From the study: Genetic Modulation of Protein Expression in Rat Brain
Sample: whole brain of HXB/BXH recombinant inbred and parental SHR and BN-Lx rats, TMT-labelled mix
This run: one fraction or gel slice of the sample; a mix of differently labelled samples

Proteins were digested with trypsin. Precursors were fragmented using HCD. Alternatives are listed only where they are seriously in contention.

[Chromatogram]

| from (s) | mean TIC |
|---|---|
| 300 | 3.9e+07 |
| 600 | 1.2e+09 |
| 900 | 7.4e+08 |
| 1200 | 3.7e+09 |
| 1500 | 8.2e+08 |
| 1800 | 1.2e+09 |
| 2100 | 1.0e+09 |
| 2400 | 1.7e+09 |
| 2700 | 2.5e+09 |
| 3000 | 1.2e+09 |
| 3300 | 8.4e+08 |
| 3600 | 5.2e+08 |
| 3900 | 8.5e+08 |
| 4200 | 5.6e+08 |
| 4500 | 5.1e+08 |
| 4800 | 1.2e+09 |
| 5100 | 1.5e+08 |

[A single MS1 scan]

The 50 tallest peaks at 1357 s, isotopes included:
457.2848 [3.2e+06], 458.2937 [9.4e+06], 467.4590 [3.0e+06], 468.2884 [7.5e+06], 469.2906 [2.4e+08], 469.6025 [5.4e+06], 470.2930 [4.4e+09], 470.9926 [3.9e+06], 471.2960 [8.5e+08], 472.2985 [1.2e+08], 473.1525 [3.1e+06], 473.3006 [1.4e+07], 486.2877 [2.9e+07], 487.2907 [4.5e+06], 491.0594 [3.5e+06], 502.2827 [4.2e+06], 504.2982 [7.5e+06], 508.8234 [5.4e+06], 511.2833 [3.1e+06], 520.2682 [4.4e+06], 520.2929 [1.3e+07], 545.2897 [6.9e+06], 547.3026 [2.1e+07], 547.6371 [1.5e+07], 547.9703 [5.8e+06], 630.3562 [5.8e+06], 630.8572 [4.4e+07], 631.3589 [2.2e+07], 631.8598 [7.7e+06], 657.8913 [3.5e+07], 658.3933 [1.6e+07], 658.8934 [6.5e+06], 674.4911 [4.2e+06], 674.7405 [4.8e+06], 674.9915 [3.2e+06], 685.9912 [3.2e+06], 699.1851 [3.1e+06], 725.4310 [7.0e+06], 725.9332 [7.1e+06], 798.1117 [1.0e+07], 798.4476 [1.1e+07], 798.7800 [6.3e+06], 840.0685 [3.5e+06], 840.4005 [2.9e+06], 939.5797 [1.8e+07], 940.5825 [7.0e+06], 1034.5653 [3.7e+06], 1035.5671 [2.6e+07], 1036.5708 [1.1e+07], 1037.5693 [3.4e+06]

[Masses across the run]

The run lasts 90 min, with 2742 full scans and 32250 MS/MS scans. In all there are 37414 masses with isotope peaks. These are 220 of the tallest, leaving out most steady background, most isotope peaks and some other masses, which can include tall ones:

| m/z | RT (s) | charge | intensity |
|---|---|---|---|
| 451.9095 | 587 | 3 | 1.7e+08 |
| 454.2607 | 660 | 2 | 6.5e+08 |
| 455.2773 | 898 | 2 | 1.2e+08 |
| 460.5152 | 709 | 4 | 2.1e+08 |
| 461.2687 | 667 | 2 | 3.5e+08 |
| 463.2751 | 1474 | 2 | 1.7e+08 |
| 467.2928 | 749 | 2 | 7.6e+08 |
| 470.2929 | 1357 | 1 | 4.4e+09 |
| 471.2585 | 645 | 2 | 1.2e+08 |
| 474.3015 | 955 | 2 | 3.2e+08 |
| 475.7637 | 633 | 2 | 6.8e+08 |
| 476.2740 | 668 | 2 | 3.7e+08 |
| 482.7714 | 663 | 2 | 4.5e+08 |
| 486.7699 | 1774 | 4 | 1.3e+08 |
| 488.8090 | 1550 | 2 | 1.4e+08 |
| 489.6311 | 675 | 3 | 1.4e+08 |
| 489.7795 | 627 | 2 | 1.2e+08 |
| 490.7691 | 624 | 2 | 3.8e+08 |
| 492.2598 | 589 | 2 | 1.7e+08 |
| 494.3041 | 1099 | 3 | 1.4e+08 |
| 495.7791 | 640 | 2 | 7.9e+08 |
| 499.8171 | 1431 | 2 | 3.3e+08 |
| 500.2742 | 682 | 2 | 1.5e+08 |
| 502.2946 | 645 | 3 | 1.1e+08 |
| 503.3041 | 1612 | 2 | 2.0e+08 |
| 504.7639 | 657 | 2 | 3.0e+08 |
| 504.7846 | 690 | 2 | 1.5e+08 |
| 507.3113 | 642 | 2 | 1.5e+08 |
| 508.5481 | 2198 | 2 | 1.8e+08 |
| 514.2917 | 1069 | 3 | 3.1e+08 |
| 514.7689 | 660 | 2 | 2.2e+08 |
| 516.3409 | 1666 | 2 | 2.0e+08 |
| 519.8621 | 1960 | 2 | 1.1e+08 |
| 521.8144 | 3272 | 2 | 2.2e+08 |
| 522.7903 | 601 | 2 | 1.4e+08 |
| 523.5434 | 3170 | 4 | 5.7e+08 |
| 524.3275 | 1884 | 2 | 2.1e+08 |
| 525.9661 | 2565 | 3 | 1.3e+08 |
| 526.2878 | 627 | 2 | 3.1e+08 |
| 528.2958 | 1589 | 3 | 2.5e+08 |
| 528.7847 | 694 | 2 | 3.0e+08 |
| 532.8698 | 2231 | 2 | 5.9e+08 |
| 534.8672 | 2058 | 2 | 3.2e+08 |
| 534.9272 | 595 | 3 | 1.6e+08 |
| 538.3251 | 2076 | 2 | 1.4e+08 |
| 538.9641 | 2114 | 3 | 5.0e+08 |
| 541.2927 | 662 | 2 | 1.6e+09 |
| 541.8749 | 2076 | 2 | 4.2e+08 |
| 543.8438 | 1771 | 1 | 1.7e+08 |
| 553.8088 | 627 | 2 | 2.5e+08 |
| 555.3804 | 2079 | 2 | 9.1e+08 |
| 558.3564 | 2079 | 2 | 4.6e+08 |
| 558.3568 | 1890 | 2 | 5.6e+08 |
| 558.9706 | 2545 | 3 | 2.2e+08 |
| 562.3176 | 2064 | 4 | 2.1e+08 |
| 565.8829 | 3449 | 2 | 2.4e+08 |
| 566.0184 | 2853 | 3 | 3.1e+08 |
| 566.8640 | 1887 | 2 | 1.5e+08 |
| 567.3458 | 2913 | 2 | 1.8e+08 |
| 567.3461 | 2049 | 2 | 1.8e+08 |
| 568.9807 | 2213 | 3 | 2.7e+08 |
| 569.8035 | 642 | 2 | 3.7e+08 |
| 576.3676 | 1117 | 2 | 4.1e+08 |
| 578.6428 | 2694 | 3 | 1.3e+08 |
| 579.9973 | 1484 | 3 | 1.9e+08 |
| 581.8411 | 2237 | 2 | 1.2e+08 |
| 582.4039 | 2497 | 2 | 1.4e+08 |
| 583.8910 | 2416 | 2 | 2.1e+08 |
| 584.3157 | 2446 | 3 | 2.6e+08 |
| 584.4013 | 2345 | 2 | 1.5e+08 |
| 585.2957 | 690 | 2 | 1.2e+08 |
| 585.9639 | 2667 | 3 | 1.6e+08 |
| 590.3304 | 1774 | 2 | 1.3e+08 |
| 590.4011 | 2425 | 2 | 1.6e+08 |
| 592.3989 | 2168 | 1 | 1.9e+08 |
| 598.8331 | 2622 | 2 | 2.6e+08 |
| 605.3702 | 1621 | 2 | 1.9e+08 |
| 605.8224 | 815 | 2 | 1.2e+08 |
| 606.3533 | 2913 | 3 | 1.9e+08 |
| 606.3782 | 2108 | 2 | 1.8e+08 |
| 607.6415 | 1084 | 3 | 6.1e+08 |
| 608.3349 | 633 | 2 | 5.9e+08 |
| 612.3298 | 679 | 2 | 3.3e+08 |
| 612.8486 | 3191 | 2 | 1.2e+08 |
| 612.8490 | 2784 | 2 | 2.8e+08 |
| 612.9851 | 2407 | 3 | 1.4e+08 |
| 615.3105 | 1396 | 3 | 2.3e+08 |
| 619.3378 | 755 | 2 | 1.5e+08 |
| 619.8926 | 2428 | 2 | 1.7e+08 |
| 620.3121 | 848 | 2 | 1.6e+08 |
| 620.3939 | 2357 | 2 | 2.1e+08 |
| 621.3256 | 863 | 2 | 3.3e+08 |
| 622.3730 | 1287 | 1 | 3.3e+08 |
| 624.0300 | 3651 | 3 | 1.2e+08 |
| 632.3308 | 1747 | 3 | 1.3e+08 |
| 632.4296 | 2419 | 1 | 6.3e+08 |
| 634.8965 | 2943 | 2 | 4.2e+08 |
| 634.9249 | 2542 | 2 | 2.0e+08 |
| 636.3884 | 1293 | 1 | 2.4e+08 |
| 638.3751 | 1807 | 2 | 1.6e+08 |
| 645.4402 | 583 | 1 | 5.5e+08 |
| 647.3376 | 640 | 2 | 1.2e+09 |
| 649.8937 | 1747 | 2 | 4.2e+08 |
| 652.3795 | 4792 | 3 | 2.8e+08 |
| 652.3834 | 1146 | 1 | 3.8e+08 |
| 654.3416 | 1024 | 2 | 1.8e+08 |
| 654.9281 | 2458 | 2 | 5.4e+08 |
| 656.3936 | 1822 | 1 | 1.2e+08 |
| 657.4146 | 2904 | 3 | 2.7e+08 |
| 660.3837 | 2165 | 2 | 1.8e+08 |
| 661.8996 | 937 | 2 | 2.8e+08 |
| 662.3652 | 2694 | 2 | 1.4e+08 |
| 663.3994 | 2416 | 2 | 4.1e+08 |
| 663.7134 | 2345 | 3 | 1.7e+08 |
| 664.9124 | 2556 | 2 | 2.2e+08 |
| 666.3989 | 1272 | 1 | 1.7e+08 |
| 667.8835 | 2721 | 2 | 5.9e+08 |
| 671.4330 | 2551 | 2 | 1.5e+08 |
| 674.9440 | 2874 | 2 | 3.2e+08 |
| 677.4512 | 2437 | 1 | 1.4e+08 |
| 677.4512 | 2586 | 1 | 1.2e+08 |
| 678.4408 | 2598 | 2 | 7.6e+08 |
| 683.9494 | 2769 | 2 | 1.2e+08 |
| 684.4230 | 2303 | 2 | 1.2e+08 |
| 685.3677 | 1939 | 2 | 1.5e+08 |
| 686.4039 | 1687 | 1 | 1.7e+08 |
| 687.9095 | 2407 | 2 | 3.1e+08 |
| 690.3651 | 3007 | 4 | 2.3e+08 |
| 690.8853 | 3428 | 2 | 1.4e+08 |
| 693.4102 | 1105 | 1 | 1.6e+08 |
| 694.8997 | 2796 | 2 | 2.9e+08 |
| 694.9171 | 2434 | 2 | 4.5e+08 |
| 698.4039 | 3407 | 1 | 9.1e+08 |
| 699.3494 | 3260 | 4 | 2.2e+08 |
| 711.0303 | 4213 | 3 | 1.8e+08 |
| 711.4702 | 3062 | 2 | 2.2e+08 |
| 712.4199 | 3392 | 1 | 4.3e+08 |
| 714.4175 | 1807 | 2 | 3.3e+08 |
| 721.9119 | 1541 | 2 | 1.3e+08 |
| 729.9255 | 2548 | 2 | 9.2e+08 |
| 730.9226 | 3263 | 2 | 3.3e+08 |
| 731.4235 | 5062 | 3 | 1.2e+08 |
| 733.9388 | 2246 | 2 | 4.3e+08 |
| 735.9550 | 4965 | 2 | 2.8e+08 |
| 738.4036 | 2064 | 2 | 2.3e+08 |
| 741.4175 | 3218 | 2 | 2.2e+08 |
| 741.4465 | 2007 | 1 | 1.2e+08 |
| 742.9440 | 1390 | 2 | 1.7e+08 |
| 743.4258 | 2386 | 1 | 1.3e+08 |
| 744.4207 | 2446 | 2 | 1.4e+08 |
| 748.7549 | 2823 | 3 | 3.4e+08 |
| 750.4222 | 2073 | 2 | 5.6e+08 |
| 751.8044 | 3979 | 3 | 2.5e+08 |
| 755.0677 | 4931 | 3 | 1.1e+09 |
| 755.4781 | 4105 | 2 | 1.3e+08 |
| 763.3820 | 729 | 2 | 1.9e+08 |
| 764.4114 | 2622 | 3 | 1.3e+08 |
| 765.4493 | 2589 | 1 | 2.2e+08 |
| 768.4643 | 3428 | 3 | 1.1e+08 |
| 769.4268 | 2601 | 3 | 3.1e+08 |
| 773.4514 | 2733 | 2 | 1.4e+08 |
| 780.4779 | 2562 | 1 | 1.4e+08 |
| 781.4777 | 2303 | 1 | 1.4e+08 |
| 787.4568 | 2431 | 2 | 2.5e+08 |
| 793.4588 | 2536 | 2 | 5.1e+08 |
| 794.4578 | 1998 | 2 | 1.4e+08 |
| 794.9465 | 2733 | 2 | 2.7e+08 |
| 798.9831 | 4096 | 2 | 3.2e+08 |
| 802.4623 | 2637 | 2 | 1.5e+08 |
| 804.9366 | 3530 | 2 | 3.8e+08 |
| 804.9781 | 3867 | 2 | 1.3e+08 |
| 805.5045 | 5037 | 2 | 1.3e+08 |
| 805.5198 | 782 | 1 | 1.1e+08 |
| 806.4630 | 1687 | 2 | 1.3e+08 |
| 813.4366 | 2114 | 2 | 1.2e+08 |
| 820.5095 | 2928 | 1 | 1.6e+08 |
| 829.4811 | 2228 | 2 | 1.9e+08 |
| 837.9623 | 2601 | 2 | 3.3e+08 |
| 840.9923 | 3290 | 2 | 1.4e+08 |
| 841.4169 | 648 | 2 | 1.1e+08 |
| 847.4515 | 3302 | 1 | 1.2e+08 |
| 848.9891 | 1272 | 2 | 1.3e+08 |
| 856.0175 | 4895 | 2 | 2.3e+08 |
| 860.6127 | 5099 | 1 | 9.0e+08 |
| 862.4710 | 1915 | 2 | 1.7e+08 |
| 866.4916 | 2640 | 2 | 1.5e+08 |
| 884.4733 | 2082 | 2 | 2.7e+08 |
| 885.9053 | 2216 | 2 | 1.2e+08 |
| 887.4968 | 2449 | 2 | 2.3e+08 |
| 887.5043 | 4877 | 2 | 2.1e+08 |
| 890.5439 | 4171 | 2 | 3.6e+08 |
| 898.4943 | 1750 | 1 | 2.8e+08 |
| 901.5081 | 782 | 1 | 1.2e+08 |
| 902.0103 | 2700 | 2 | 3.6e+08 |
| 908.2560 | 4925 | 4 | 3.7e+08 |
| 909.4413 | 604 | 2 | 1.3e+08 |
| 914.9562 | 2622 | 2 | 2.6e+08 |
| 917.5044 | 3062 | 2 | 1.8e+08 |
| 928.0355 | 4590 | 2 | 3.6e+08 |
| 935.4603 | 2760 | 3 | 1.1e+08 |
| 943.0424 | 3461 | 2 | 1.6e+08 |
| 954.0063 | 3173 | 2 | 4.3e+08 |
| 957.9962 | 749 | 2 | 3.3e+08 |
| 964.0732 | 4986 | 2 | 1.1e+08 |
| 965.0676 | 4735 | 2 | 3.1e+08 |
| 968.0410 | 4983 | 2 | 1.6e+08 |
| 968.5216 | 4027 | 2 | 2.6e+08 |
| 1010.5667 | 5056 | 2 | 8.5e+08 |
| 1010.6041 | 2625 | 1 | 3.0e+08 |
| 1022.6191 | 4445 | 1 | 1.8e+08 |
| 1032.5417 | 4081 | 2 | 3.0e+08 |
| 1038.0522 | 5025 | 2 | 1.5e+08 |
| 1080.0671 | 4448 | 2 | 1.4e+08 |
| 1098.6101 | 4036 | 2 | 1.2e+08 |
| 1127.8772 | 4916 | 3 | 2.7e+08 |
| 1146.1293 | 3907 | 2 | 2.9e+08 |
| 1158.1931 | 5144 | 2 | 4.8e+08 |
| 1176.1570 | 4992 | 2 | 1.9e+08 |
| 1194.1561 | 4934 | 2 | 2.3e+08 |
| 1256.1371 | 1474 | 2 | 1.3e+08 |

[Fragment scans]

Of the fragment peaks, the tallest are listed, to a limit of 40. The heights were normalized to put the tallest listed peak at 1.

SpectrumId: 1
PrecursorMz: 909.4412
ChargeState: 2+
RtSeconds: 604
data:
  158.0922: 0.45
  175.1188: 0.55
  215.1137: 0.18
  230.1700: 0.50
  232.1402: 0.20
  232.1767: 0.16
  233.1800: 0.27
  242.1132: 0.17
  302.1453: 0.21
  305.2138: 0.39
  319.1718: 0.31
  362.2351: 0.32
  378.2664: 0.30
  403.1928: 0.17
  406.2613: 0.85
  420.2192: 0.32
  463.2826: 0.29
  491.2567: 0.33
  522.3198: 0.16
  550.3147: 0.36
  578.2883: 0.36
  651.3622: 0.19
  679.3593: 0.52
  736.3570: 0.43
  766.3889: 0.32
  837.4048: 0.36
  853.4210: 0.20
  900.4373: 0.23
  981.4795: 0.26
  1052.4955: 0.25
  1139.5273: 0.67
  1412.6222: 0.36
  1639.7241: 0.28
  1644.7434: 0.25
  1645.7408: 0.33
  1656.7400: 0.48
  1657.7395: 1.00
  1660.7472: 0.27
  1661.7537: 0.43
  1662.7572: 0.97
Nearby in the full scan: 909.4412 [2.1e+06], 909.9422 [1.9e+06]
Marked peaks:
- 406.2613: b1+
- 175.1188: y1+
- 679.3593: b4+
- 158.0922: y1-NH3+
- 736.3570: y8+
- 305.2138: whole tag
- 1412.6222: y15+
- 578.2883: y6+
- 837.4048: y9+
- 550.3147: b3+
- 491.2567: y5+
- 766.3889: b5+
- 420.2192: y4+
- 319.1718: y3+
- 378.2664: a1+
- 463.2826: b2+
- 981.4795: b7+
- 1052.4955: y11+
- 900.4373: precursor-H2O++
- 302.1453: y3-NH3+
- 853.4210: b6+
- 232.1402: y2+
- 651.3622: a4+
- 215.1137: y2-NH3+
- 403.1928: y4-NH3+
- 522.3198: a3+
Shortlist:
* (tmtpro)-TGSESSQTGTSATSGR	0.99
Source protein: Eukaryotic translation initiation factor 4B (Eif4b, Q5RKG9)

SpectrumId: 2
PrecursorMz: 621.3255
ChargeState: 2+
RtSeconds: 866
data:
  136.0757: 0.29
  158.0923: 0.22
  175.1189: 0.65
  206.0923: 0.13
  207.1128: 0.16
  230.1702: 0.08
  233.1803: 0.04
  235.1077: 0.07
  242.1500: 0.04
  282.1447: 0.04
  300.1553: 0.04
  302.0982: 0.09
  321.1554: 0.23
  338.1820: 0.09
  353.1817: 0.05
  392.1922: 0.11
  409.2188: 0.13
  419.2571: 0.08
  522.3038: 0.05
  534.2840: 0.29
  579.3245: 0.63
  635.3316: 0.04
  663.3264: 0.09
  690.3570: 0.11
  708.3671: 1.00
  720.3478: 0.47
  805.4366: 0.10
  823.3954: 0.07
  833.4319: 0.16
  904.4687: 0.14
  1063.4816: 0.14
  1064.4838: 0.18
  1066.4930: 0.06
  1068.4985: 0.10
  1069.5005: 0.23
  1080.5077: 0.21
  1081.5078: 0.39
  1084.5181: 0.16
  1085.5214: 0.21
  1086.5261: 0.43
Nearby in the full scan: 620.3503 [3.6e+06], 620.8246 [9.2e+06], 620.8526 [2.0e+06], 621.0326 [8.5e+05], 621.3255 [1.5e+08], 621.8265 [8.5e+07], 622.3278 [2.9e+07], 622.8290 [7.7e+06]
Marked peaks:
- 708.3671: y6+
- 175.1189: y1+
- 579.3245: y5+
- 720.3478: b4+
- 534.2840: b2+
- 136.0757: imm. Y
- 321.1554: y2-NH3+
- 158.0923: y1-NH3+
- 207.1128: int(AY-CO)
- 833.4319: b5+
- 904.4687: b6+
- 409.2188: y3+
- 690.3570: y6-H2O+
- 392.1922: y3-NH3+
- 805.4366: a5+
- 663.3264: b3+
- 302.0982: int(DEG)
- 338.1820: y2+
- 419.2571: b1+
- 823.3954: y7+
- 235.1077: int(AY)
- 522.3038: y4+
- 242.1500: int(GIA)
- 300.1553: int(EGI)
- 635.3316: a3+
- 282.1447: int(EGI-H2O)
Shortlist:
* (tmtpro)-NDEGIAYR	0.99
Source protein: Peroxiredoxin-2 (Prdx2, P35704)

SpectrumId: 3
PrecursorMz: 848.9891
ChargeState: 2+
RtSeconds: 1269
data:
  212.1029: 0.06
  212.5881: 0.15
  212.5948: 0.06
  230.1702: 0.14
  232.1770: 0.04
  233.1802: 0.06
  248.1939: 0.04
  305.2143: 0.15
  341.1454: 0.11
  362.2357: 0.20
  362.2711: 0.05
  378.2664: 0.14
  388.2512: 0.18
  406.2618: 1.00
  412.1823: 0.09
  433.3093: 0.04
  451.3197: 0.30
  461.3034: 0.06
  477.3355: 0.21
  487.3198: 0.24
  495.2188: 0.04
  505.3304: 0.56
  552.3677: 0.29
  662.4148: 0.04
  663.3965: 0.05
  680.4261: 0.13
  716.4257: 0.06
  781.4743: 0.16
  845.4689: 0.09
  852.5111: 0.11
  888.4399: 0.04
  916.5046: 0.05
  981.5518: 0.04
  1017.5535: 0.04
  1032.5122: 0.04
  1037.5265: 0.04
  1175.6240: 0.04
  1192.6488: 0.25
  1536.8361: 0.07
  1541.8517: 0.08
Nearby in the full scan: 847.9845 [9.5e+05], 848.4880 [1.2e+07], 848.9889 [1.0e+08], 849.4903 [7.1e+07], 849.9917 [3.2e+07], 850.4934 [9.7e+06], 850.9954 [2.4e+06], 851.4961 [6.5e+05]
Marked peaks:
- 406.2618: b1+
- 505.3304: b2+
- 451.3197: y1+
- 552.3677: y2+
- 1192.6488: y8+
- 487.3198: b2-H2O+
- 477.3355: a2+
- 781.4743: y4+
- 305.2143: whole tag
- 378.2664: a1+
- 680.4261: y3+
- 341.1454: int(PNE)
- 852.5111: y5+
- 845.4689: b5+
- 412.1823: int(PNEA)
- 716.4257: b4+
- 212.1029: int(PN)
- 663.3965: y3-NH3+
- 916.5046: b6+
- 433.3093: y1-H2O+
- 1017.5535: b7+
- 1175.6240: y8-NH3+
- 981.5518: y6+
- 662.4148: y3-H2O+
Shortlist:
* (tmtpro)-TVPNEATQTK(tmtpro)	0.99
Source protein: Neural cell adhesion molecule 1 (Ncam1, P13596)

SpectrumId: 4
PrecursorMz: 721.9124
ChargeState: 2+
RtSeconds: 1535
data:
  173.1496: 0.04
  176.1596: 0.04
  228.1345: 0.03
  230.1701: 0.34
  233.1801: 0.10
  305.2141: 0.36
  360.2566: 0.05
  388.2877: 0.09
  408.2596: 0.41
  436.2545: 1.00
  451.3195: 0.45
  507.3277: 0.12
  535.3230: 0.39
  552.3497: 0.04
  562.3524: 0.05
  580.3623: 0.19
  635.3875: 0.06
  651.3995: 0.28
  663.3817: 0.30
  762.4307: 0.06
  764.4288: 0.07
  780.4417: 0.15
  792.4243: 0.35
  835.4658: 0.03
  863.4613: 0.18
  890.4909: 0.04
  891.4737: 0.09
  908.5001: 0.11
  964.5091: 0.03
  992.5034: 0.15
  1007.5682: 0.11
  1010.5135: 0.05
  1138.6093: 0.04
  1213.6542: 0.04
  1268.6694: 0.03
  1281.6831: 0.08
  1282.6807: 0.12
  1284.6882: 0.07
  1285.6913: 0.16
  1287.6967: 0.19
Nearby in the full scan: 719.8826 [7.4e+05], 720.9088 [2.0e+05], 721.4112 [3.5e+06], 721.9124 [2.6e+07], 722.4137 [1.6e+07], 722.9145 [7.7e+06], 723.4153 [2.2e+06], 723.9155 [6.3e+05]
Marked peaks:
- 436.2545: b1+
- 451.3195: y1+
- 408.2596: a1+
- 535.3230: b2+
- 305.2141: whole tag
- 792.4243: b4+
- 663.3817: b3+
- 651.3995: y3+
- 580.3623: y2+
- 863.4613: b5+
- 780.4417: y4+
- 992.5034: b6+
- 507.3277: a2+
- 1007.5682: y6+
- 908.5001: y5+
- 891.4737: y5-NH3+
- 764.4288: a4+
- 762.4307: y4-H2O+
- 635.3875: a3+
- 562.3524: y2-H2O+
- 890.4909: y5-H2O+
- 228.1345: int(VQ)
- 835.4658: a5+
- 964.5091: a6+
Shortlist:
* (tmtpro)-MVQEAEK(tmtpro)	0.99
Source protein: Heat shock cognate 71 kDa protein (Hspa8, P63018)

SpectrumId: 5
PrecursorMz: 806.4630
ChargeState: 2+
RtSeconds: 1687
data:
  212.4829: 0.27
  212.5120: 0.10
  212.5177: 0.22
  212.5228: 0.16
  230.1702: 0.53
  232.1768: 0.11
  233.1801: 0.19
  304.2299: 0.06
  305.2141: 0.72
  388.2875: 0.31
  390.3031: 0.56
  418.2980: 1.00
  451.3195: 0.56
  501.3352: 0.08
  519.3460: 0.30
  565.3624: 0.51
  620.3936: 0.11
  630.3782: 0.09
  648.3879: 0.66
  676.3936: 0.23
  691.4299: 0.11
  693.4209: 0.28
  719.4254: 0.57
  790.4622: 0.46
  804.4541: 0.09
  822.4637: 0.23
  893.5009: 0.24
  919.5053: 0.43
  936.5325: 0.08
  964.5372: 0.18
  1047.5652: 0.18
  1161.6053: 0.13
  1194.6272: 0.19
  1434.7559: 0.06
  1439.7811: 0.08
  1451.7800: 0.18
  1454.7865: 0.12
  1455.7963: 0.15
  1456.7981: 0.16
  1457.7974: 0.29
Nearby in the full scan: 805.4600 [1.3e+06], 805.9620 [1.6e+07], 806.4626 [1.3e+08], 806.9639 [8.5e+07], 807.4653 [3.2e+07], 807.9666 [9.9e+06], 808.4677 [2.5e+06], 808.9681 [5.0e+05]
Marked peaks:
- 418.2980: b1+
- 305.2141: whole tag
- 648.3879: b3+
- 719.4254: b4+
- 390.3031: a1+
- 451.3195: y1+
- 565.3624: y2+
- 790.4622: b5+
- 919.5053: b6+
- 519.3460: b2+
- 693.4209: y3+
- 893.5009: y5+
- 676.3936: y3-NH3+
- 822.4637: y4+
- 1194.6272: y8+
- 964.5372: y6+
- 1047.5652: b7+
- 1161.6053: b8+
- 620.3936: a3+
- 691.4299: a4+
- 804.4541: y4-H2O+
- 630.3782: b3-H2O+
- 501.3352: b2-H2O+
Shortlist:
* (tmtpro)-LTEAAEQNK(tmtpro)	0.99
Source protein: Neurofilament medium polypeptide (Nefm, P12839)

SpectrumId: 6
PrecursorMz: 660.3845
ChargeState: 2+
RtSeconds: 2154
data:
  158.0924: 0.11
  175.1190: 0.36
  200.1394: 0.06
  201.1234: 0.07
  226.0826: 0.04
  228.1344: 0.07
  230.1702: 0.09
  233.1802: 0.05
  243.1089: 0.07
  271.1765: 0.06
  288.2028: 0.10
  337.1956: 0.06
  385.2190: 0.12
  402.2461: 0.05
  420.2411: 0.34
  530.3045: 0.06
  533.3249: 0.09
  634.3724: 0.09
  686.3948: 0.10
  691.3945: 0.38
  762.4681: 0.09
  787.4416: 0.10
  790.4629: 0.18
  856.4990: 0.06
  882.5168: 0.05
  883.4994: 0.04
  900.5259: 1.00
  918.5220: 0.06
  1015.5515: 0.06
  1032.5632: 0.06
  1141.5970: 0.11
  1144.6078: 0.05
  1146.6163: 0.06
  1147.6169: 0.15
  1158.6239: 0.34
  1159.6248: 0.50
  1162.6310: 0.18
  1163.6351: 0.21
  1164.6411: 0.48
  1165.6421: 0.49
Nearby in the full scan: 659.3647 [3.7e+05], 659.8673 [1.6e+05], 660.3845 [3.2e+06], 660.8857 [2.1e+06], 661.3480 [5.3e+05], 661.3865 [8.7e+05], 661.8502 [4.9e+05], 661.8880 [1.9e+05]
Marked peaks:
- 900.5259: y8+
- 691.3945: b4+
- 175.1190: y1+
- 420.2411: b1+
- 790.4629: b5+
- 385.2190: y3-NH3+
- 158.0924: y1-NH3+
- 686.3948: y6+
- 288.2028: y2+
- 787.4416: y7+
- 762.4681: a5+
- 533.3249: b2+
- 634.3724: b3+
- 243.1089: int(QN)
- 228.1344: int(VQ)
- 918.5220: b6+
- 271.1765: y2-NH3+
- 200.1394: int(VQ-CO)
- 530.3045: y4+
- 1032.5632: b7+
- 402.2461: y3+
- 882.5168: y8-H2O+
- 883.4994: y8-NH3+
Shortlist:
* (tmtpro)-DLTGVQNLR	0.99
Source protein: Spectrin alpha chain, non-erythrocytic 1 (Sptan1, P16086)

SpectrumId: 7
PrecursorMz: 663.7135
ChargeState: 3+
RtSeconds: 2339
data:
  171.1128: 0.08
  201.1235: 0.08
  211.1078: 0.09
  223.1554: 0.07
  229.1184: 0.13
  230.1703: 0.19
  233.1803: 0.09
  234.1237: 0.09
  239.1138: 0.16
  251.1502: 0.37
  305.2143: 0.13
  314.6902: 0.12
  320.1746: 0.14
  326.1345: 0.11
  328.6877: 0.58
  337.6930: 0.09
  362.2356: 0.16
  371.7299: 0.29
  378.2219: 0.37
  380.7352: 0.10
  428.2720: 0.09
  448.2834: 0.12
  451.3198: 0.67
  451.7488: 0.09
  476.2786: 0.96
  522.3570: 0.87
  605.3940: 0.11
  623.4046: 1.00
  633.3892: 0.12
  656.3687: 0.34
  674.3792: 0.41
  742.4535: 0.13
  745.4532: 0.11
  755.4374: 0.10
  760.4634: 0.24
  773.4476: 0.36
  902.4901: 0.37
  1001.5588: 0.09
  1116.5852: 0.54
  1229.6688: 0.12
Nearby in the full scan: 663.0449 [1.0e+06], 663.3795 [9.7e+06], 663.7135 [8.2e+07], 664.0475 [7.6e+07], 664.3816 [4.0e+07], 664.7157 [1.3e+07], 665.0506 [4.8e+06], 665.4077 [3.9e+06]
Marked peaks:
- 623.4046: y3+
- 476.2786: b2+
- 522.3570: y2+
- 451.3198: y1+
- 1116.5852: b8+
- 674.3792: b4+
- 251.1502: int(LH)
- 902.4901: b6+
- 773.4476: b5+
- 656.3687: b4-H2O+
- 371.7299: y4-H2O++
- 760.4634: y4+
- 239.1138: int(HT)
- 362.2356: b1+
- 305.2143: whole tag
- 742.4535: y4-H2O+
- 229.1184: int(VE)
- 1229.6688: b9+
- 448.2834: a2+
- 605.3940: y3-H2O+
- 745.4532: a5+
- 755.4374: b5-H2O+
- 380.7352: y4++
- 1001.5588: b7+
- 428.2720: y5-H2O++
- 211.1078: int(VE-H2O)
- 201.1235: int(TV)
- 223.1554: int(LH-CO)
Shortlist:
* (tmtpro)-GNPTVEVDLHTAK(tmtpro)	0.99
Source protein: Beta-enolase (Eno3, P15429) (or a close relative)

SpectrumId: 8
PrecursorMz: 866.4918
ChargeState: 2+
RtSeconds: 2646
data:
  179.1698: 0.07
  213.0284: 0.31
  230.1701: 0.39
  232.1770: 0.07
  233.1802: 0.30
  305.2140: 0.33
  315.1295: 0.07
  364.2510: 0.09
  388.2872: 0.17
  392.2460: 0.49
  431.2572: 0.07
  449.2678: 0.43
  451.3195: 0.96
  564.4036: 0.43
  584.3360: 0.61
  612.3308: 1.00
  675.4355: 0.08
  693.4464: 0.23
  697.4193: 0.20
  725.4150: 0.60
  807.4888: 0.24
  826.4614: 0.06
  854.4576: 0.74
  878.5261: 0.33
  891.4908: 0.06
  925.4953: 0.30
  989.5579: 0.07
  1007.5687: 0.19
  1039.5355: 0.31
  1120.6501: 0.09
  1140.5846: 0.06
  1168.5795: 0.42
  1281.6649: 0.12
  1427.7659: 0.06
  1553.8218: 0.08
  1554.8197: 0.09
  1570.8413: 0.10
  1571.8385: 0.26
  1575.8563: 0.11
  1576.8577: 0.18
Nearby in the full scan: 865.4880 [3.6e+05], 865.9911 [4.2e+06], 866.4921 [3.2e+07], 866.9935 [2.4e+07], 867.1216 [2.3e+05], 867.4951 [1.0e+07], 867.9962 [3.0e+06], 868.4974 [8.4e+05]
Marked peaks:
- 612.3308: b3+
- 451.3195: y1+
- 854.4576: b5+
- 584.3360: a3+
- 725.4150: b4+
- 392.2460: b1+
- 449.2678: b2+
- 564.4036: y2+
- 1168.5795: b8+
- 305.2140: whole tag
- 878.5261: y5+
- 1039.5355: b7+
- 925.4953: b6+
- 807.4888: y4+
- 693.4464: y3+
- 697.4193: a4+
- 1007.5687: y6+
- 1281.6649: b9+
- 364.2510: a1+
- 1120.6501: y7+
- 675.4355: y3-H2O+
- 315.1295: int(EAN)
- 989.5579: y6-H2O+
- 431.2572: b2-H2O+
- 1140.5846: a8+
- 826.4614: a5+
Shortlist:
* (tmtpro)-SGYIEANELK(tmtpro)	0.99
Source protein: Calretinin (Calb2, P47728)

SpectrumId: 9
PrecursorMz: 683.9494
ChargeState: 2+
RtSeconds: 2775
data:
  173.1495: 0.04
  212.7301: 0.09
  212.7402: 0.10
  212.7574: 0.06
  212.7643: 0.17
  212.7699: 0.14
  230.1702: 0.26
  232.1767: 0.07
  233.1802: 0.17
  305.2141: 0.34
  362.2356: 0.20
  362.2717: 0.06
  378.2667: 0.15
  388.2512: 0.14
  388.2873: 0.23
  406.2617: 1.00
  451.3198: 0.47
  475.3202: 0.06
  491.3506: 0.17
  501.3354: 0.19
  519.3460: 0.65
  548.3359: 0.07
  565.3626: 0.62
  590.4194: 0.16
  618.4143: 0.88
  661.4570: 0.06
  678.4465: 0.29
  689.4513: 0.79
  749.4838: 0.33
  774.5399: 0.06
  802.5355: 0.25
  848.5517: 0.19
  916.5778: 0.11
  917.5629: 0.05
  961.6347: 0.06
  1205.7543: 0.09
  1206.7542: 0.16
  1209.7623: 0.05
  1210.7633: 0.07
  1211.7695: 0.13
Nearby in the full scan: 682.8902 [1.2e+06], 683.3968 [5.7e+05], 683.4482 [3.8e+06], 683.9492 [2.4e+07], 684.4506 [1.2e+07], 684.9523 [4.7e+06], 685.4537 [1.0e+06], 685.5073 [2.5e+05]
Marked peaks:
- 406.2617: b1+
- 618.4143: b3+
- 689.4513: b4+
- 519.3460: b2+
- 565.3626: y2+
- 451.3198: y1+
- 305.2141: whole tag
- 749.4838: y4+
- 678.4465: y3+
- 802.5355: b5+
- 501.3354: b2-H2O+
- 848.5517: y5+
- 491.3506: a2+
- 590.4194: a3+
- 378.2667: a1+
- 916.5778: b6+
- 548.3359: y2-NH3+
- 661.4570: a4+
- 961.6347: y6+
- 774.5399: a5+
Shortlist:
* (tmtpro)-TIVAINK(tmtpro)	0.99
Source protein: Electron transfer flavoprotein subunit alpha, mitochondrial (Etfa, P13803)

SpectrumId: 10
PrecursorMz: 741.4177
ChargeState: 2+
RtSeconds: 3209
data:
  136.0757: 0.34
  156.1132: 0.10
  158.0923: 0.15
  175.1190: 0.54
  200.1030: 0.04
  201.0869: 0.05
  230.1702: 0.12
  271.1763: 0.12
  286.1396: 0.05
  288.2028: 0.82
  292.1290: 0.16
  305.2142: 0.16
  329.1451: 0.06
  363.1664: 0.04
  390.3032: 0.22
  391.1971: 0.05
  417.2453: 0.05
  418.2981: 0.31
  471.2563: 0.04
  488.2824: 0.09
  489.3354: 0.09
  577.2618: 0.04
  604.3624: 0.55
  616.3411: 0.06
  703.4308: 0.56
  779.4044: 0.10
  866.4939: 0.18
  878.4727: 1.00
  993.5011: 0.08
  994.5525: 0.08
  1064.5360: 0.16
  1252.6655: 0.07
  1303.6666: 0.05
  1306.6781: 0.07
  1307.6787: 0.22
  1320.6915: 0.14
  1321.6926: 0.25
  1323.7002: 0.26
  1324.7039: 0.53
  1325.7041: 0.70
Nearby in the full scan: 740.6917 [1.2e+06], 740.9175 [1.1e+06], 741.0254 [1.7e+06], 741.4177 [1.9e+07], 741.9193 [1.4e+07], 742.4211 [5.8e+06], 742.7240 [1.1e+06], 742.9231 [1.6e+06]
Marked peaks:
- 878.4727: y7+
- 288.2028: y2+
- 703.4308: b4+
- 604.3624: b3+
- 175.1190: y1+
- 136.0757: imm. Y
- 418.2981: b1+
- 390.3032: a1+
- 866.4939: b5+
- 292.1290: int(YQ)
- 1064.5360: y9+
- 305.2142: whole tag
- 158.0923: y1-NH3+
- 271.1763: y2-NH3+
- 779.4044: y6+
- 489.3354: b2+
- 488.2824: y4+
- 993.5011: y8+
- 994.5525: b6+
- 329.1451: int(QAE)
- 616.3411: y5+
- 417.2453: y3+
- 201.0869: int(AE)
- 286.1396: int(ADV)
- 391.1971: int(VYQ)
- 200.1030: int(QA)
- 471.2563: y4-NH3+
- 363.1664: int(YQA)
Shortlist:
* (tmtpro)-LADVYQAELR	0.99
Source protein: Glial fibrillary acidic protein (Gfap, P47819)

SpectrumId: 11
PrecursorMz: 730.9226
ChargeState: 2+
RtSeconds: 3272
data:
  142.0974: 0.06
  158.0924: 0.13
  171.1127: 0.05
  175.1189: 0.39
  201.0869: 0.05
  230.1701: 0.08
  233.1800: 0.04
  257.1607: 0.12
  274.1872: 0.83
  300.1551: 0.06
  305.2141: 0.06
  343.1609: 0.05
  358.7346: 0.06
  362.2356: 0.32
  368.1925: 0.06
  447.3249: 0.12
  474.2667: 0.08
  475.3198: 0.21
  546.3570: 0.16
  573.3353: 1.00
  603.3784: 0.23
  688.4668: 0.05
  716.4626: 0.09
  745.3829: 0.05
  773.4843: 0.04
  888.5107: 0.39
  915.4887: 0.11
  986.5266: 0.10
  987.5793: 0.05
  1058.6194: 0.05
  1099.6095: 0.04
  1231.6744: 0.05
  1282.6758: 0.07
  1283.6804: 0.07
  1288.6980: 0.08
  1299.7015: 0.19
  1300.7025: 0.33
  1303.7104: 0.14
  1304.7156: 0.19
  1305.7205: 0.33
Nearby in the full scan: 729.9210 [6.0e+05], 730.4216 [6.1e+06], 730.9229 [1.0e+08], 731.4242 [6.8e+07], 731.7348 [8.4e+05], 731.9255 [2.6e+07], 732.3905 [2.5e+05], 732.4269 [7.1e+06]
Marked peaks:
- 573.3353: y5+
- 274.1872: y2+
- 175.1189: y1+
- 888.5107: b7+
- 362.2356: b1+
- 603.3784: b4+
- 475.3198: b2+
- 546.3570: b3+
- 158.0924: y1-NH3+
- 447.3249: a2+
- 257.1607: y2-NH3+
- 915.4887: y9+
- 986.5266: y10+
- 716.4626: b5+
- 474.2667: y4+
- 300.1551: int(VAE)
- 305.2141: whole tag
- 688.4668: a5+
- 745.3829: y7+
- 987.5793: b8+
- 201.0869: int(AE)
- 171.1127: int(GL)
- 343.1609: int(GLGD)
- 1058.6194: b9+
- 1099.6095: y11+
- 773.4843: b6+
Shortlist:
* (tmtpro)-GIAGLGDVAEVR	0.99
Source protein: Glycogen phosphorylase, brain form (Pygb, P53534)

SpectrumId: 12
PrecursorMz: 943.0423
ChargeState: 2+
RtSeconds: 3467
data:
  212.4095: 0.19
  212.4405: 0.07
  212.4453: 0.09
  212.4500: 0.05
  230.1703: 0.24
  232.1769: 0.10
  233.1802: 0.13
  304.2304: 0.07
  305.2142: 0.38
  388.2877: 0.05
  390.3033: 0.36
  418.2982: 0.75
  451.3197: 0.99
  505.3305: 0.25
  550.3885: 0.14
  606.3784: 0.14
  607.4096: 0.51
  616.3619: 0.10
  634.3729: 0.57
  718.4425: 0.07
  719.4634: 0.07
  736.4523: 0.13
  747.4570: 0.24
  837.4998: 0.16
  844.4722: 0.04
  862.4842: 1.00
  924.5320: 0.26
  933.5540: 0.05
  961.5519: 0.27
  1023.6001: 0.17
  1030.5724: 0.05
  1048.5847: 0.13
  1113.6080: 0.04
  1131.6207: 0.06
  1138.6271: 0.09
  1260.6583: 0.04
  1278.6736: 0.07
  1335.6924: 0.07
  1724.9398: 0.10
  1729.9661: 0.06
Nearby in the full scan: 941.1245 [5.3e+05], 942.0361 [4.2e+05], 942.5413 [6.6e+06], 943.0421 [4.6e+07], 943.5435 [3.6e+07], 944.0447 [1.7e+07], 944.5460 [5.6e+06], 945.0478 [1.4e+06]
Marked peaks:
- 862.4842: b5+
- 451.3197: y1+
- 418.2982: b1+
- 634.3729: b3+
- 607.4096: y3+
- 305.2142: whole tag
- 390.3033: a1+
- 961.5519: b6+
- 924.5320: y6+
- 505.3305: b2+
- 747.4570: b4+
- 1023.6001: y7+
- 837.4998: y5+
- 550.3885: y2+
- 606.3784: a3+
- 1048.5847: b7+
- 736.4523: y4+
- 616.3619: b3-H2O+
- 1138.6271: y8+
- 1278.6736: b9+
- 719.4634: a4+
- 1335.6924: b10+
- 718.4425: y4-H2O+
- 1131.6207: b8-H2O+
- 933.5540: a6+
- 1030.5724: b7-H2O+
- 1260.6583: b9-H2O+
- 844.4722: b5-H2O+
Shortlist:
* (tmtpro)-LSEIDVSTEGVK(tmtpro)	0.99
Source protein: EF-hand domain-containing protein D2 (Efhd2, Q4FZY0)

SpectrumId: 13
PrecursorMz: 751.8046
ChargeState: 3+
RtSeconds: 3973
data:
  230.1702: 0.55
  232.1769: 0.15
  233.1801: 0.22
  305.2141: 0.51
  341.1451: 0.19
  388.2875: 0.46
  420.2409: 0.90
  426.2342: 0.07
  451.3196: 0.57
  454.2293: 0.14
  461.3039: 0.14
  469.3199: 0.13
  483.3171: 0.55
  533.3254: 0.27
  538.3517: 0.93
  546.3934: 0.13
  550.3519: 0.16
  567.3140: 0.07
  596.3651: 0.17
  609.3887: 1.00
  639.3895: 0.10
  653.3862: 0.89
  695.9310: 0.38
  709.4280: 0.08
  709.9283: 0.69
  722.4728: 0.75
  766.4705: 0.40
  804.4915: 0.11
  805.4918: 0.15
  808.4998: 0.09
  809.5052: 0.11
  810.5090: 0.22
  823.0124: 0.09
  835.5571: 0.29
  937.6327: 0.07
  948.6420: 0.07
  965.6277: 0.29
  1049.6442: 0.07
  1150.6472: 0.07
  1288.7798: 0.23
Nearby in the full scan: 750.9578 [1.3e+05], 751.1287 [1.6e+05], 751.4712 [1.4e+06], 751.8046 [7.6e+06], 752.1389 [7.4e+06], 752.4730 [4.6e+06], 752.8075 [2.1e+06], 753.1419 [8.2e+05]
Marked peaks:
- 609.3887: y3+
- 538.3517: y2+
- 420.2409: b1+
- 653.3862: b6++
- 722.4728: y4+
- 709.9283: b7++
- 451.3196: y1+
- 483.3171: b3++
- 305.2141: whole tag
- 766.4705: b8++
- 965.6277: b3+
- 835.5571: y5+
- 533.3254: b2+
- 1288.7798: y9+
- 341.1451: int(PEN)
- 596.3651: b5++
- 454.2293: int(PENL)
- 546.3934: int(LK(tmtpro))
- 823.0124: b9++
- 567.3140: int(PENLL)
- 937.6327: a3+
- 948.6420: y6+
Shortlist:
* (tmtpro)-DLK(tmtpro)PENLLLASK(tmtpro)	0.99
Source protein: Calcium/calmodulin-dependent protein kinase type II subunit beta (Camk2b, P08413) (or a close relative)

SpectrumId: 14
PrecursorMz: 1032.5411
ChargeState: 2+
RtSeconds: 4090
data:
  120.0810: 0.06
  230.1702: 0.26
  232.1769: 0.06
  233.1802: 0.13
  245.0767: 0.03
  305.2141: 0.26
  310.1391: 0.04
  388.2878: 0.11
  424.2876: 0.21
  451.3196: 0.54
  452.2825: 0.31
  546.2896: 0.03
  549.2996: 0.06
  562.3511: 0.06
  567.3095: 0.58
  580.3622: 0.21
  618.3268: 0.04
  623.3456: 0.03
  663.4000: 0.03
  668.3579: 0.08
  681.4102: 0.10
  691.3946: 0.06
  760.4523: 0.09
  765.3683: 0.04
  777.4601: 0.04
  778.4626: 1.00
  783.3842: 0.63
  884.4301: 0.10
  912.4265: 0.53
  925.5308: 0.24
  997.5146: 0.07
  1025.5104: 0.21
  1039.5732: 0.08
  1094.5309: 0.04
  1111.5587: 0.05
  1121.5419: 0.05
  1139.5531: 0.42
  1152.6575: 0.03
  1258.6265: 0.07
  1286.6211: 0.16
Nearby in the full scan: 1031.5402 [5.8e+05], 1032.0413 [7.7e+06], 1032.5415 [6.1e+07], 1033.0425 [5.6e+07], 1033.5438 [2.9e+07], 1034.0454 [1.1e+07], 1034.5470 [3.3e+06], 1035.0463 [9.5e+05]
Marked peaks:
- 778.4626: y4+
- 783.3842: b4+
- 567.3095: b2+
- 451.3196: y1+
- 912.4265: b5+
- 1139.5531: b7+
- 452.2825: b1+
- 305.2141: whole tag
- 925.5308: y5+
- 580.3622: y2+
- 424.2876: a1+
- 1025.5104: b6+
- 1286.6211: b8+
- 884.4301: a5+
- 681.4102: y3+
- 760.4523: y4-H2O+
- 668.3579: b3+
- 1039.5732: y6+
- 1258.6265: a8+
- 997.5146: a6+
- 120.0810: imm. F
- 549.2996: b2-H2O+
- 562.3511: y2-H2O+
- 1111.5587: a7+
- 1121.5419: b7-H2O+
- 765.3683: b4-H2O+
- 663.4000: y3-H2O+
- 1152.6575: y7+
- 245.0767: int(DE)
Shortlist:
* (tmtpro)-FDTDELNFPTEK(tmtpro)	0.99
Source protein: Sodium/potassium-transporting ATPase subunit alpha-2 (Atp1a2, P06686)

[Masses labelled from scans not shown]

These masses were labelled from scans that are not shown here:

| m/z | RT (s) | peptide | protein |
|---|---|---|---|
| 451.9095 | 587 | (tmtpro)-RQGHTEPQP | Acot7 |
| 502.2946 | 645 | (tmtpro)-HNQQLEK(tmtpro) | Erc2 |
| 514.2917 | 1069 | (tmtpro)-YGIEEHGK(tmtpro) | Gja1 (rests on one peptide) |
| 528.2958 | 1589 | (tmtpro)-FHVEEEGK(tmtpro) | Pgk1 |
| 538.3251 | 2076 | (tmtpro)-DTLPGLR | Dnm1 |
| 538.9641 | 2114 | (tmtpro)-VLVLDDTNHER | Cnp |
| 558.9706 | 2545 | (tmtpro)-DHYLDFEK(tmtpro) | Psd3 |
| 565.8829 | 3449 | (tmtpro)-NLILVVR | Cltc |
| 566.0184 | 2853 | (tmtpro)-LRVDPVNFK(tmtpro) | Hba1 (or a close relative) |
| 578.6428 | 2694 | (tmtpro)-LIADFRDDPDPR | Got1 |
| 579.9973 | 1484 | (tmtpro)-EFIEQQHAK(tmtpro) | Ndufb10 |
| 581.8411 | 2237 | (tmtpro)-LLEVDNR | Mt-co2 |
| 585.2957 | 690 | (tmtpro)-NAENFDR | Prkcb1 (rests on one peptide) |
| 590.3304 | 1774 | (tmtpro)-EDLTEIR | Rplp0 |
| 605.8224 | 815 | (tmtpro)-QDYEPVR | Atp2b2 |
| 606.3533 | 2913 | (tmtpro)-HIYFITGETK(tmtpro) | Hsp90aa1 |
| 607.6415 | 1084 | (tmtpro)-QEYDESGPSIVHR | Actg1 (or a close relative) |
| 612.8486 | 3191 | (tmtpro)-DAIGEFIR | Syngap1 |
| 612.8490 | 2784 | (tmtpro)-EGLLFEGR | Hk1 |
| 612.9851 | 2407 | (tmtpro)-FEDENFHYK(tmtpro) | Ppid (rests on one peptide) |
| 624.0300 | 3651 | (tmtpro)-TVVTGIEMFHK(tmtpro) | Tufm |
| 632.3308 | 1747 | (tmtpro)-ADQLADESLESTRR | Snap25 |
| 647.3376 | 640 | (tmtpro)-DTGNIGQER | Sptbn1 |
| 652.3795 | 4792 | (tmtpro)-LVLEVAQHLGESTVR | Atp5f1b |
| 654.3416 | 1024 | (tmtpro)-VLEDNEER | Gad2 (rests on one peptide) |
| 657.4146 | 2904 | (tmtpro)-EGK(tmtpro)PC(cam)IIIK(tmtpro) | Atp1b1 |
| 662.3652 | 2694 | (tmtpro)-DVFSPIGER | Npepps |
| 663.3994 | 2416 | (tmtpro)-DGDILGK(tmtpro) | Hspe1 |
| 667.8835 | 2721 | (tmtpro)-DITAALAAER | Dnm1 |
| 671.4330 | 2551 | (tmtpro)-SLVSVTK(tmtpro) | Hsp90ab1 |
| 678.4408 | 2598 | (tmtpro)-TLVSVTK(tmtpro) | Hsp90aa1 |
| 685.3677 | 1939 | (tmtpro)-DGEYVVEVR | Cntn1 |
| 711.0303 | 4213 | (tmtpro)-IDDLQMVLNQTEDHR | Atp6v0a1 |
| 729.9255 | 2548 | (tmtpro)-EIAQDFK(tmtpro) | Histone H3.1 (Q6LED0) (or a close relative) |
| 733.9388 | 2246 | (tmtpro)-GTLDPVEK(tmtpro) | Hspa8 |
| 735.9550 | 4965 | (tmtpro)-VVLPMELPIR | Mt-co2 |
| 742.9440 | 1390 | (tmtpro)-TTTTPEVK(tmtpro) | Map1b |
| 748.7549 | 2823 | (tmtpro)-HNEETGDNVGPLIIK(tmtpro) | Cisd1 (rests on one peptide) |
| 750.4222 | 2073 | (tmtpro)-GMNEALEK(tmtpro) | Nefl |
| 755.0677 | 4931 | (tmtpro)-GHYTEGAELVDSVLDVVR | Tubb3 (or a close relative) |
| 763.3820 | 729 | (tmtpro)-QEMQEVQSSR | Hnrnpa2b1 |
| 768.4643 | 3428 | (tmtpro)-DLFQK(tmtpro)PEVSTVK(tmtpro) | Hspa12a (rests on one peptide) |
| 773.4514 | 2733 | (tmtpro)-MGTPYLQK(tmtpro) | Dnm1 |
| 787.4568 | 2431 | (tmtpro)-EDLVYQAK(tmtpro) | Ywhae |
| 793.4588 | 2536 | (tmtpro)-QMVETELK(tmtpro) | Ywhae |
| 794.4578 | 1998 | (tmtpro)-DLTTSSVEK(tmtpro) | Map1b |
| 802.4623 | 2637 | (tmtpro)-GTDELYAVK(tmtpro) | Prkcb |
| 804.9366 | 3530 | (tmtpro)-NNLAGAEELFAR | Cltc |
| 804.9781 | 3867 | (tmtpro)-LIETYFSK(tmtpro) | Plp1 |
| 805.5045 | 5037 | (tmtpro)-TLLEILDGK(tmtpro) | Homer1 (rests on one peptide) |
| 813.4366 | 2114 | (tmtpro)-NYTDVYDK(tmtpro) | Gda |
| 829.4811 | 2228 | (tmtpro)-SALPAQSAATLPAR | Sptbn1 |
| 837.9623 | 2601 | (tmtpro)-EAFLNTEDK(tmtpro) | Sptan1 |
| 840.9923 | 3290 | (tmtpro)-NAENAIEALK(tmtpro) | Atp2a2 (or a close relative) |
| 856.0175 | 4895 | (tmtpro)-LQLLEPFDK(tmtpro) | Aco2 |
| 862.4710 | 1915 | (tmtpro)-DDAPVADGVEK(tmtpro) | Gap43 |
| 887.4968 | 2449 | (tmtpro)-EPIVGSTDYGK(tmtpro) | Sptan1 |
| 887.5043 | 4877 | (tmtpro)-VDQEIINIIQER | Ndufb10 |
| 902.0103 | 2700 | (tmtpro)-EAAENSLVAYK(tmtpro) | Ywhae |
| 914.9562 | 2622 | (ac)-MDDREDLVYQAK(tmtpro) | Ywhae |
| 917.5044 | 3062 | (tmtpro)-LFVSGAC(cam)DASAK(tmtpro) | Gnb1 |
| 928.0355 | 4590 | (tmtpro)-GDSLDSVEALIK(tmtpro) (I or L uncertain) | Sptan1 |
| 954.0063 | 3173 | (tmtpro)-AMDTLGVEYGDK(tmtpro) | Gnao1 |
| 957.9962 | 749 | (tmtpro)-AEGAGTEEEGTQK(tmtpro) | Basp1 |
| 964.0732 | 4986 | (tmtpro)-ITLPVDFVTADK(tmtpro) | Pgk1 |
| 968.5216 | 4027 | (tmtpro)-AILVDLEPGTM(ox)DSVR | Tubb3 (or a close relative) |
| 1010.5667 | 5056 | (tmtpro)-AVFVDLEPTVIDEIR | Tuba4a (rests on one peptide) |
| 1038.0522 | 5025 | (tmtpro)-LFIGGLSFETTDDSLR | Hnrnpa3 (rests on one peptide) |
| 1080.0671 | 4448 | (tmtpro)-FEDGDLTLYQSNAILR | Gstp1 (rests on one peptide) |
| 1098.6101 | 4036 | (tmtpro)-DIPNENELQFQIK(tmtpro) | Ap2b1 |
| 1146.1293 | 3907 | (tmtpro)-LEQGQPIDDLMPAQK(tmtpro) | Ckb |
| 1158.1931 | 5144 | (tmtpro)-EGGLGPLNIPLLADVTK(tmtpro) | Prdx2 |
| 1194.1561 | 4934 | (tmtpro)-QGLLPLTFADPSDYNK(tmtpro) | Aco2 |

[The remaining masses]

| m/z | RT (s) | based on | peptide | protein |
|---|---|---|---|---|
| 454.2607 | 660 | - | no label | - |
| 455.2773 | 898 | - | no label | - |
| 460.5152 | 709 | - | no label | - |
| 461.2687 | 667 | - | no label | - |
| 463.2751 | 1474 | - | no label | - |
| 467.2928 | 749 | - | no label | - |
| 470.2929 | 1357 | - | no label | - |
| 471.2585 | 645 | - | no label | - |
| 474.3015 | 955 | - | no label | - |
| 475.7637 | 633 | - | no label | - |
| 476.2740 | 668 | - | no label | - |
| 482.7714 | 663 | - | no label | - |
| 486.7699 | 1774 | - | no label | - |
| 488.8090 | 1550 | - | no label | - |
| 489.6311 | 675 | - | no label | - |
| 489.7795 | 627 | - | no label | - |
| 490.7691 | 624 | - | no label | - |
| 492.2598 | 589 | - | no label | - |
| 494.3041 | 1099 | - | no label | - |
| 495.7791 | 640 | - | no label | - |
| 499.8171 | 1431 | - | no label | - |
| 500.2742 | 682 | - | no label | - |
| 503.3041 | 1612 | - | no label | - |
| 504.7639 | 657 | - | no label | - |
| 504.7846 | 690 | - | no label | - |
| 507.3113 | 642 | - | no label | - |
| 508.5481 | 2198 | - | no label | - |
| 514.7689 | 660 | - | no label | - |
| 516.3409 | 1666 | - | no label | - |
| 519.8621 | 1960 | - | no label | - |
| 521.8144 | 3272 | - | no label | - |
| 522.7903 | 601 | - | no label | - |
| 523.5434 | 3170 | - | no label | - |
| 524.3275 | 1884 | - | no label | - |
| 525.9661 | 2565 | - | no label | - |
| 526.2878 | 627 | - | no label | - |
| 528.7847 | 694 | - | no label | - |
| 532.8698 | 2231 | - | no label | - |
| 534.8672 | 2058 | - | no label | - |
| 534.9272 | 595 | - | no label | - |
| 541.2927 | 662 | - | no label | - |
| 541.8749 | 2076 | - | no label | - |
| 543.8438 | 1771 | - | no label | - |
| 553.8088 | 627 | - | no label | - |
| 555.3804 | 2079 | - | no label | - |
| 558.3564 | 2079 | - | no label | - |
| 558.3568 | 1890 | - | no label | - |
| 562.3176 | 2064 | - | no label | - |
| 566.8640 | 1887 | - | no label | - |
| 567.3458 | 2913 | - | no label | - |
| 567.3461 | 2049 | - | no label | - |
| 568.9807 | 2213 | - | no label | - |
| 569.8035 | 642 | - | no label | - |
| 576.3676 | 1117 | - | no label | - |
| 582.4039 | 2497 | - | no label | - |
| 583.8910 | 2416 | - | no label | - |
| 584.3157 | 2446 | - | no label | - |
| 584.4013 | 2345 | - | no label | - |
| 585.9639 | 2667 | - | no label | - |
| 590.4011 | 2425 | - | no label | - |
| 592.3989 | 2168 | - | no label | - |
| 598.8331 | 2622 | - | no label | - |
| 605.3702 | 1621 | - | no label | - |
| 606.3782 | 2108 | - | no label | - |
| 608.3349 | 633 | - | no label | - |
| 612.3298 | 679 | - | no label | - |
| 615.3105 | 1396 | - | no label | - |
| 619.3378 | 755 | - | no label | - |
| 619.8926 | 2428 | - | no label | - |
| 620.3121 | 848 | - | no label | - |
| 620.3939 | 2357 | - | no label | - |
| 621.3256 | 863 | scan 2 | (tmtpro)-NDEGIAYR | Prdx2 |
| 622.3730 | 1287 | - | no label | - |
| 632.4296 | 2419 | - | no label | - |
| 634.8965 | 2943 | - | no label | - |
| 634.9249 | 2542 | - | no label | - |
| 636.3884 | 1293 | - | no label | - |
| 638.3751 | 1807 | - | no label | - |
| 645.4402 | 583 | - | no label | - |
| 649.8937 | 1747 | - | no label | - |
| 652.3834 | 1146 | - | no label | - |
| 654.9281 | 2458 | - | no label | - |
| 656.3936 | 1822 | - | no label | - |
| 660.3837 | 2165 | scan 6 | (tmtpro)-DLTGVQNLR | Sptan1 |
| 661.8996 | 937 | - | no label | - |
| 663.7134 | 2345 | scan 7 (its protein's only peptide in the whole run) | (tmtpro)-GNPTVEVDLHTAK(tmtpro) | Eno3 (or a close relative) (rests on one peptide) |
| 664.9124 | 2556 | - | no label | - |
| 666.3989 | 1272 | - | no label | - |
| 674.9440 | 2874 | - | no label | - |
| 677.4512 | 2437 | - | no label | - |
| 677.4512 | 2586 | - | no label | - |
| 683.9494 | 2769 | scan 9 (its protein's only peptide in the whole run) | (tmtpro)-TIVAINK(tmtpro) | Etfa (rests on one peptide) |
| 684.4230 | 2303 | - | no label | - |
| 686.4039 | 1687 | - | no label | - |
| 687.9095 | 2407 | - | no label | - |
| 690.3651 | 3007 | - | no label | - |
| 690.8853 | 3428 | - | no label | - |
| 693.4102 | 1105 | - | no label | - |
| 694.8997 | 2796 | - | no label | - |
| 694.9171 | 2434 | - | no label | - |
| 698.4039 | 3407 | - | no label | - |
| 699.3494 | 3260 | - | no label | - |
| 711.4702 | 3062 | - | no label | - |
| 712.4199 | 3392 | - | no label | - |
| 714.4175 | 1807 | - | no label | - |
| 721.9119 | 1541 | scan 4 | (tmtpro)-MVQEAEK(tmtpro) | Hspa8 |
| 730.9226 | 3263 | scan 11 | (tmtpro)-GIAGLGDVAEVR | Pygb |
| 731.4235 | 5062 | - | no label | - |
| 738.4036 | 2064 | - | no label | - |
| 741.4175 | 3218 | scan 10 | (tmtpro)-LADVYQAELR | Gfap |
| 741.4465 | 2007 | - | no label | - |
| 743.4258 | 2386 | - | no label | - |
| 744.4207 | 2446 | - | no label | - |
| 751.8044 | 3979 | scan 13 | (tmtpro)-DLK(tmtpro)PENLLLASK(tmtpro) | Camk2b (or a close relative) |
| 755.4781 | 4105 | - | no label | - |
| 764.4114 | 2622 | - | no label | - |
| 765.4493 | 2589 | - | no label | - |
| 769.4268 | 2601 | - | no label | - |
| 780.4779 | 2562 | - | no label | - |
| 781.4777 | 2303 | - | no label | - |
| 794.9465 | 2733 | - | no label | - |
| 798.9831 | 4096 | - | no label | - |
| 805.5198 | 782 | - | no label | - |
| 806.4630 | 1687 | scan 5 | (tmtpro)-LTEAAEQNK(tmtpro) | Nefm |
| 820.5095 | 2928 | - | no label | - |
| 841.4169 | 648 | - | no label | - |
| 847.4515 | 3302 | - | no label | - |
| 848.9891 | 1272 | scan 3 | (tmtpro)-TVPNEATQTK(tmtpro) | Ncam1 |
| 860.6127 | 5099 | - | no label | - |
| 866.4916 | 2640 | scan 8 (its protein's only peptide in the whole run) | (tmtpro)-SGYIEANELK(tmtpro) | Calb2 (rests on one peptide) |
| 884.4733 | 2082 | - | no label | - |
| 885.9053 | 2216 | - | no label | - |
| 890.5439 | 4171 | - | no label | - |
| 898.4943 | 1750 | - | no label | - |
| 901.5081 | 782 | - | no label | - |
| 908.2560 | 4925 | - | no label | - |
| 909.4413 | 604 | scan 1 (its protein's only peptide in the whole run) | (tmtpro)-TGSESSQTGTSATSGR | Eif4b (rests on one peptide) |
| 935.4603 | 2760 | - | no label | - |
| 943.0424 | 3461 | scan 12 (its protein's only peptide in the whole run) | (tmtpro)-LSEIDVSTEGVK(tmtpro) | Efhd2 (rests on one peptide) |
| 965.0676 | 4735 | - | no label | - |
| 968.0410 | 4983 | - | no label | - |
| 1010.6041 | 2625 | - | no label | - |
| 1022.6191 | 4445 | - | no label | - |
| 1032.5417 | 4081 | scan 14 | (tmtpro)-FDTDELNFPTEK(tmtpro) | Atp1a2 |
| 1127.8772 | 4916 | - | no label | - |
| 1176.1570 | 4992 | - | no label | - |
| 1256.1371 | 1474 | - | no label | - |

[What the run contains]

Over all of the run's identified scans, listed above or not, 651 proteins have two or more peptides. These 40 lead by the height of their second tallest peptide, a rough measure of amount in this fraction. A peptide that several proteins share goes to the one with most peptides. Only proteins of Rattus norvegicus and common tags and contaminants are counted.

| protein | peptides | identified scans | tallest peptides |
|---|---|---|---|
| Actin, cytoplasmic 2 (Actg1, P63259) | 12 | 57 | 6.3e+08 6.1e+08 8.5e+07 |
| 14-3-3 protein epsilon (Ywhae, P62260) | 5 | 71 | 5.1e+08 3.6e+08 2.6e+08 |
| Spectrin alpha chain, non-erythrocytic 1 (Sptan1, P16086) | 20 | 46 | 3.6e+08 3.3e+08 2.3e+08 |
| Peroxiredoxin-2 (Prdx2, P35704) | 2 | 3 | 4.8e+08 3.3e+08 |
| Sodium/potassium-transporting ATPase subunit beta-1 (Atp1b1, P07340) | 6 | 33 | 5.3e+08 2.7e+08 4.3e+07 |
| Tubulin beta-3 chain (Tubb3, Q4QRB4) | 11 | 53 | 1.1e+09 2.6e+08 2.8e+07 |
| Clathrin heavy chain 1 (Cltc, P11442) | 9 | 20 | 3.8e+08 2.4e+08 3.6e+07 |
| Aconitate hydratase, mitochondrial (Aco2, Q9ER34) | 4 | 9 | 2.3e+08 2.3e+08 1.2e+07 |
| Neurofilament light polypeptide (Nefl, P19527) | 8 | 23 | 5.6e+08 2.1e+08 1.4e+08 |
| Heat shock protein HSP 90-alpha (Hsp90aa1, P82995) | 9 | 29 | 7.6e+08 1.9e+08 6.2e+07 |
| Spectrin beta chain (Sptbn1, A6JQC5) | 14 | 26 | 1.2e+09 1.9e+08 3.3e+07 |
| NADH dehydrogenase [ubiquinone] 1 beta subcomplex subunit 10 (Ndufb10, A6HCX0) | 4 | 8 | 2.1e+08 1.9e+08 6.6e+05 |
| Microtubule-associated protein 1B (Map1b, P15205) | 11 | 23 | 1.7e+08 1.4e+08 8.5e+07 |
| Dynamin-1 (Dnm1, P21575) | 8 | 19 | 5.9e+08 1.4e+08 1.4e+08 |
| Heat shock cognate 71 kDa protein (Hspa8, P63018) | 3 | 15 | 4.3e+08 1.3e+08 4.8e+06 |
| AP-2 complex subunit beta (Ap2b1, P62944) | 4 | 10 | 4.9e+08 1.2e+08 2.8e+06 |
| Cytochrome c oxidase subunit 2 (Mt-co2, P00406) | 2 | 7 | 2.8e+08 1.2e+08 |
| 2',3'-cyclic-nucleotide 3'-phosphodiesterase (Cnp, P13233) | 7 | 22 | 5.0e+08 1.1e+08 7.9e+07 |
| Sodium/potassium-transporting ATPase subunit alpha-2 (Atp1a2, P06686) | 5 | 18 | 3.0e+08 1.1e+08 2.6e+06 |
| Phosphoglycerate kinase 1 (Pgk1, P16617) | 2 | 8 | 2.5e+08 1.1e+08 |
| V-type proton ATPase 116 kDa subunit a 1 (Atp6v0a1, P25286) | 4 | 25 | 1.8e+08 1.0e+08 2.9e+06 |
| Guanine nucleotide-binding protein G(I)/G(S)/G(T) subunit beta-1 (Gnb1, P54311) | 4 | 25 | 1.8e+08 8.1e+07 1.4e+07 |
| Acetyl-CoA acetyltransferase, mitochondrial (Acat1, P17764) | 3 | 12 | 8.1e+07 7.9e+07 3.4e+07 |
| Glycogen phosphorylase, brain form (Pygb, P53534) | 3 | 6 | 3.3e+08 6.9e+07 1.8e+06 |
| Pleckstrin and Sec7 domain containing 3 (Psd3, A0A8I5Y8H6) | 2 | 6 | 2.2e+08 6.3e+07 |
| Guanine deaminase (Gda, Q9WTT6) | 3 | 5 | 1.2e+08 6.2e+07 4.3e+05 |
| Cytochrome b-c1 complex subunit Rieske, mitochondrial (Uqcrfs1, P20788) | 3 | 15 | 8.5e+07 5.9e+07 1.2e+06 |
| Myosin-10 (Myh10, Q9JLT0) | 10 | 27 | 1.1e+08 5.7e+07 1.7e+07 |
| Sodium/potassium-transporting ATPase subunit alpha-3 (Atp1a3, P06687) | 11 | 34 | 1.4e+08 5.4e+07 4.5e+07 |
| ATP synthase F(1) complex subunit alpha, mitochondrial (Atp5f1a, P15999) | 5 | 25 | 6.8e+07 4.4e+07 4.2e+07 |
| Septin-7 (Septin7, Q9WVC0) | 3 | 6 | 6.3e+07 4.4e+07 3.1e+05 |
| Core histone macro-H2A.1 (Macroh2a1, Q02874) | 2 | 6 | 5.8e+07 4.2e+07 |
| Coronin-1A (Coro1a, Q91ZN1) | 2 | 6 | 4.3e+07 3.7e+07 |
| Microtubule-associated protein 2 (Map2, P15146) | 10 | 29 | 6.0e+07 3.6e+07 3.0e+07 |
| Cytoplasmic dynein 1 heavy chain 1 (Dync1h1, P38650) | 14 | 22 | 5.3e+07 3.5e+07 2.3e+07 |
| Sarcoplasmic/endoplasmic reticulum calcium ATPase 2 (Atp2a2, P11507) | 5 | 15 | 1.4e+08 3.4e+07 8.0e+06 |
| V-type proton ATPase subunit C 1 (Atp6v1c1, Q5FVI6) | 3 | 9 | 4.1e+07 3.3e+07 2.1e+06 |
| Neuromodulin (Gap43, P07936) | 3 | 17 | 1.7e+08 3.2e+07 6.0e+05 |
| Spectrin beta chain, non-erythrocytic 2 (Sptbn2, Q9QWN8) | 9 | 14 | 3.2e+07 3.1e+07 9.4e+06 |
| Heat shock protein 105 kDa (Hsph1, Q66HA8) | 3 | 4 | 3.3e+07 3.0e+07 1.9e+06 |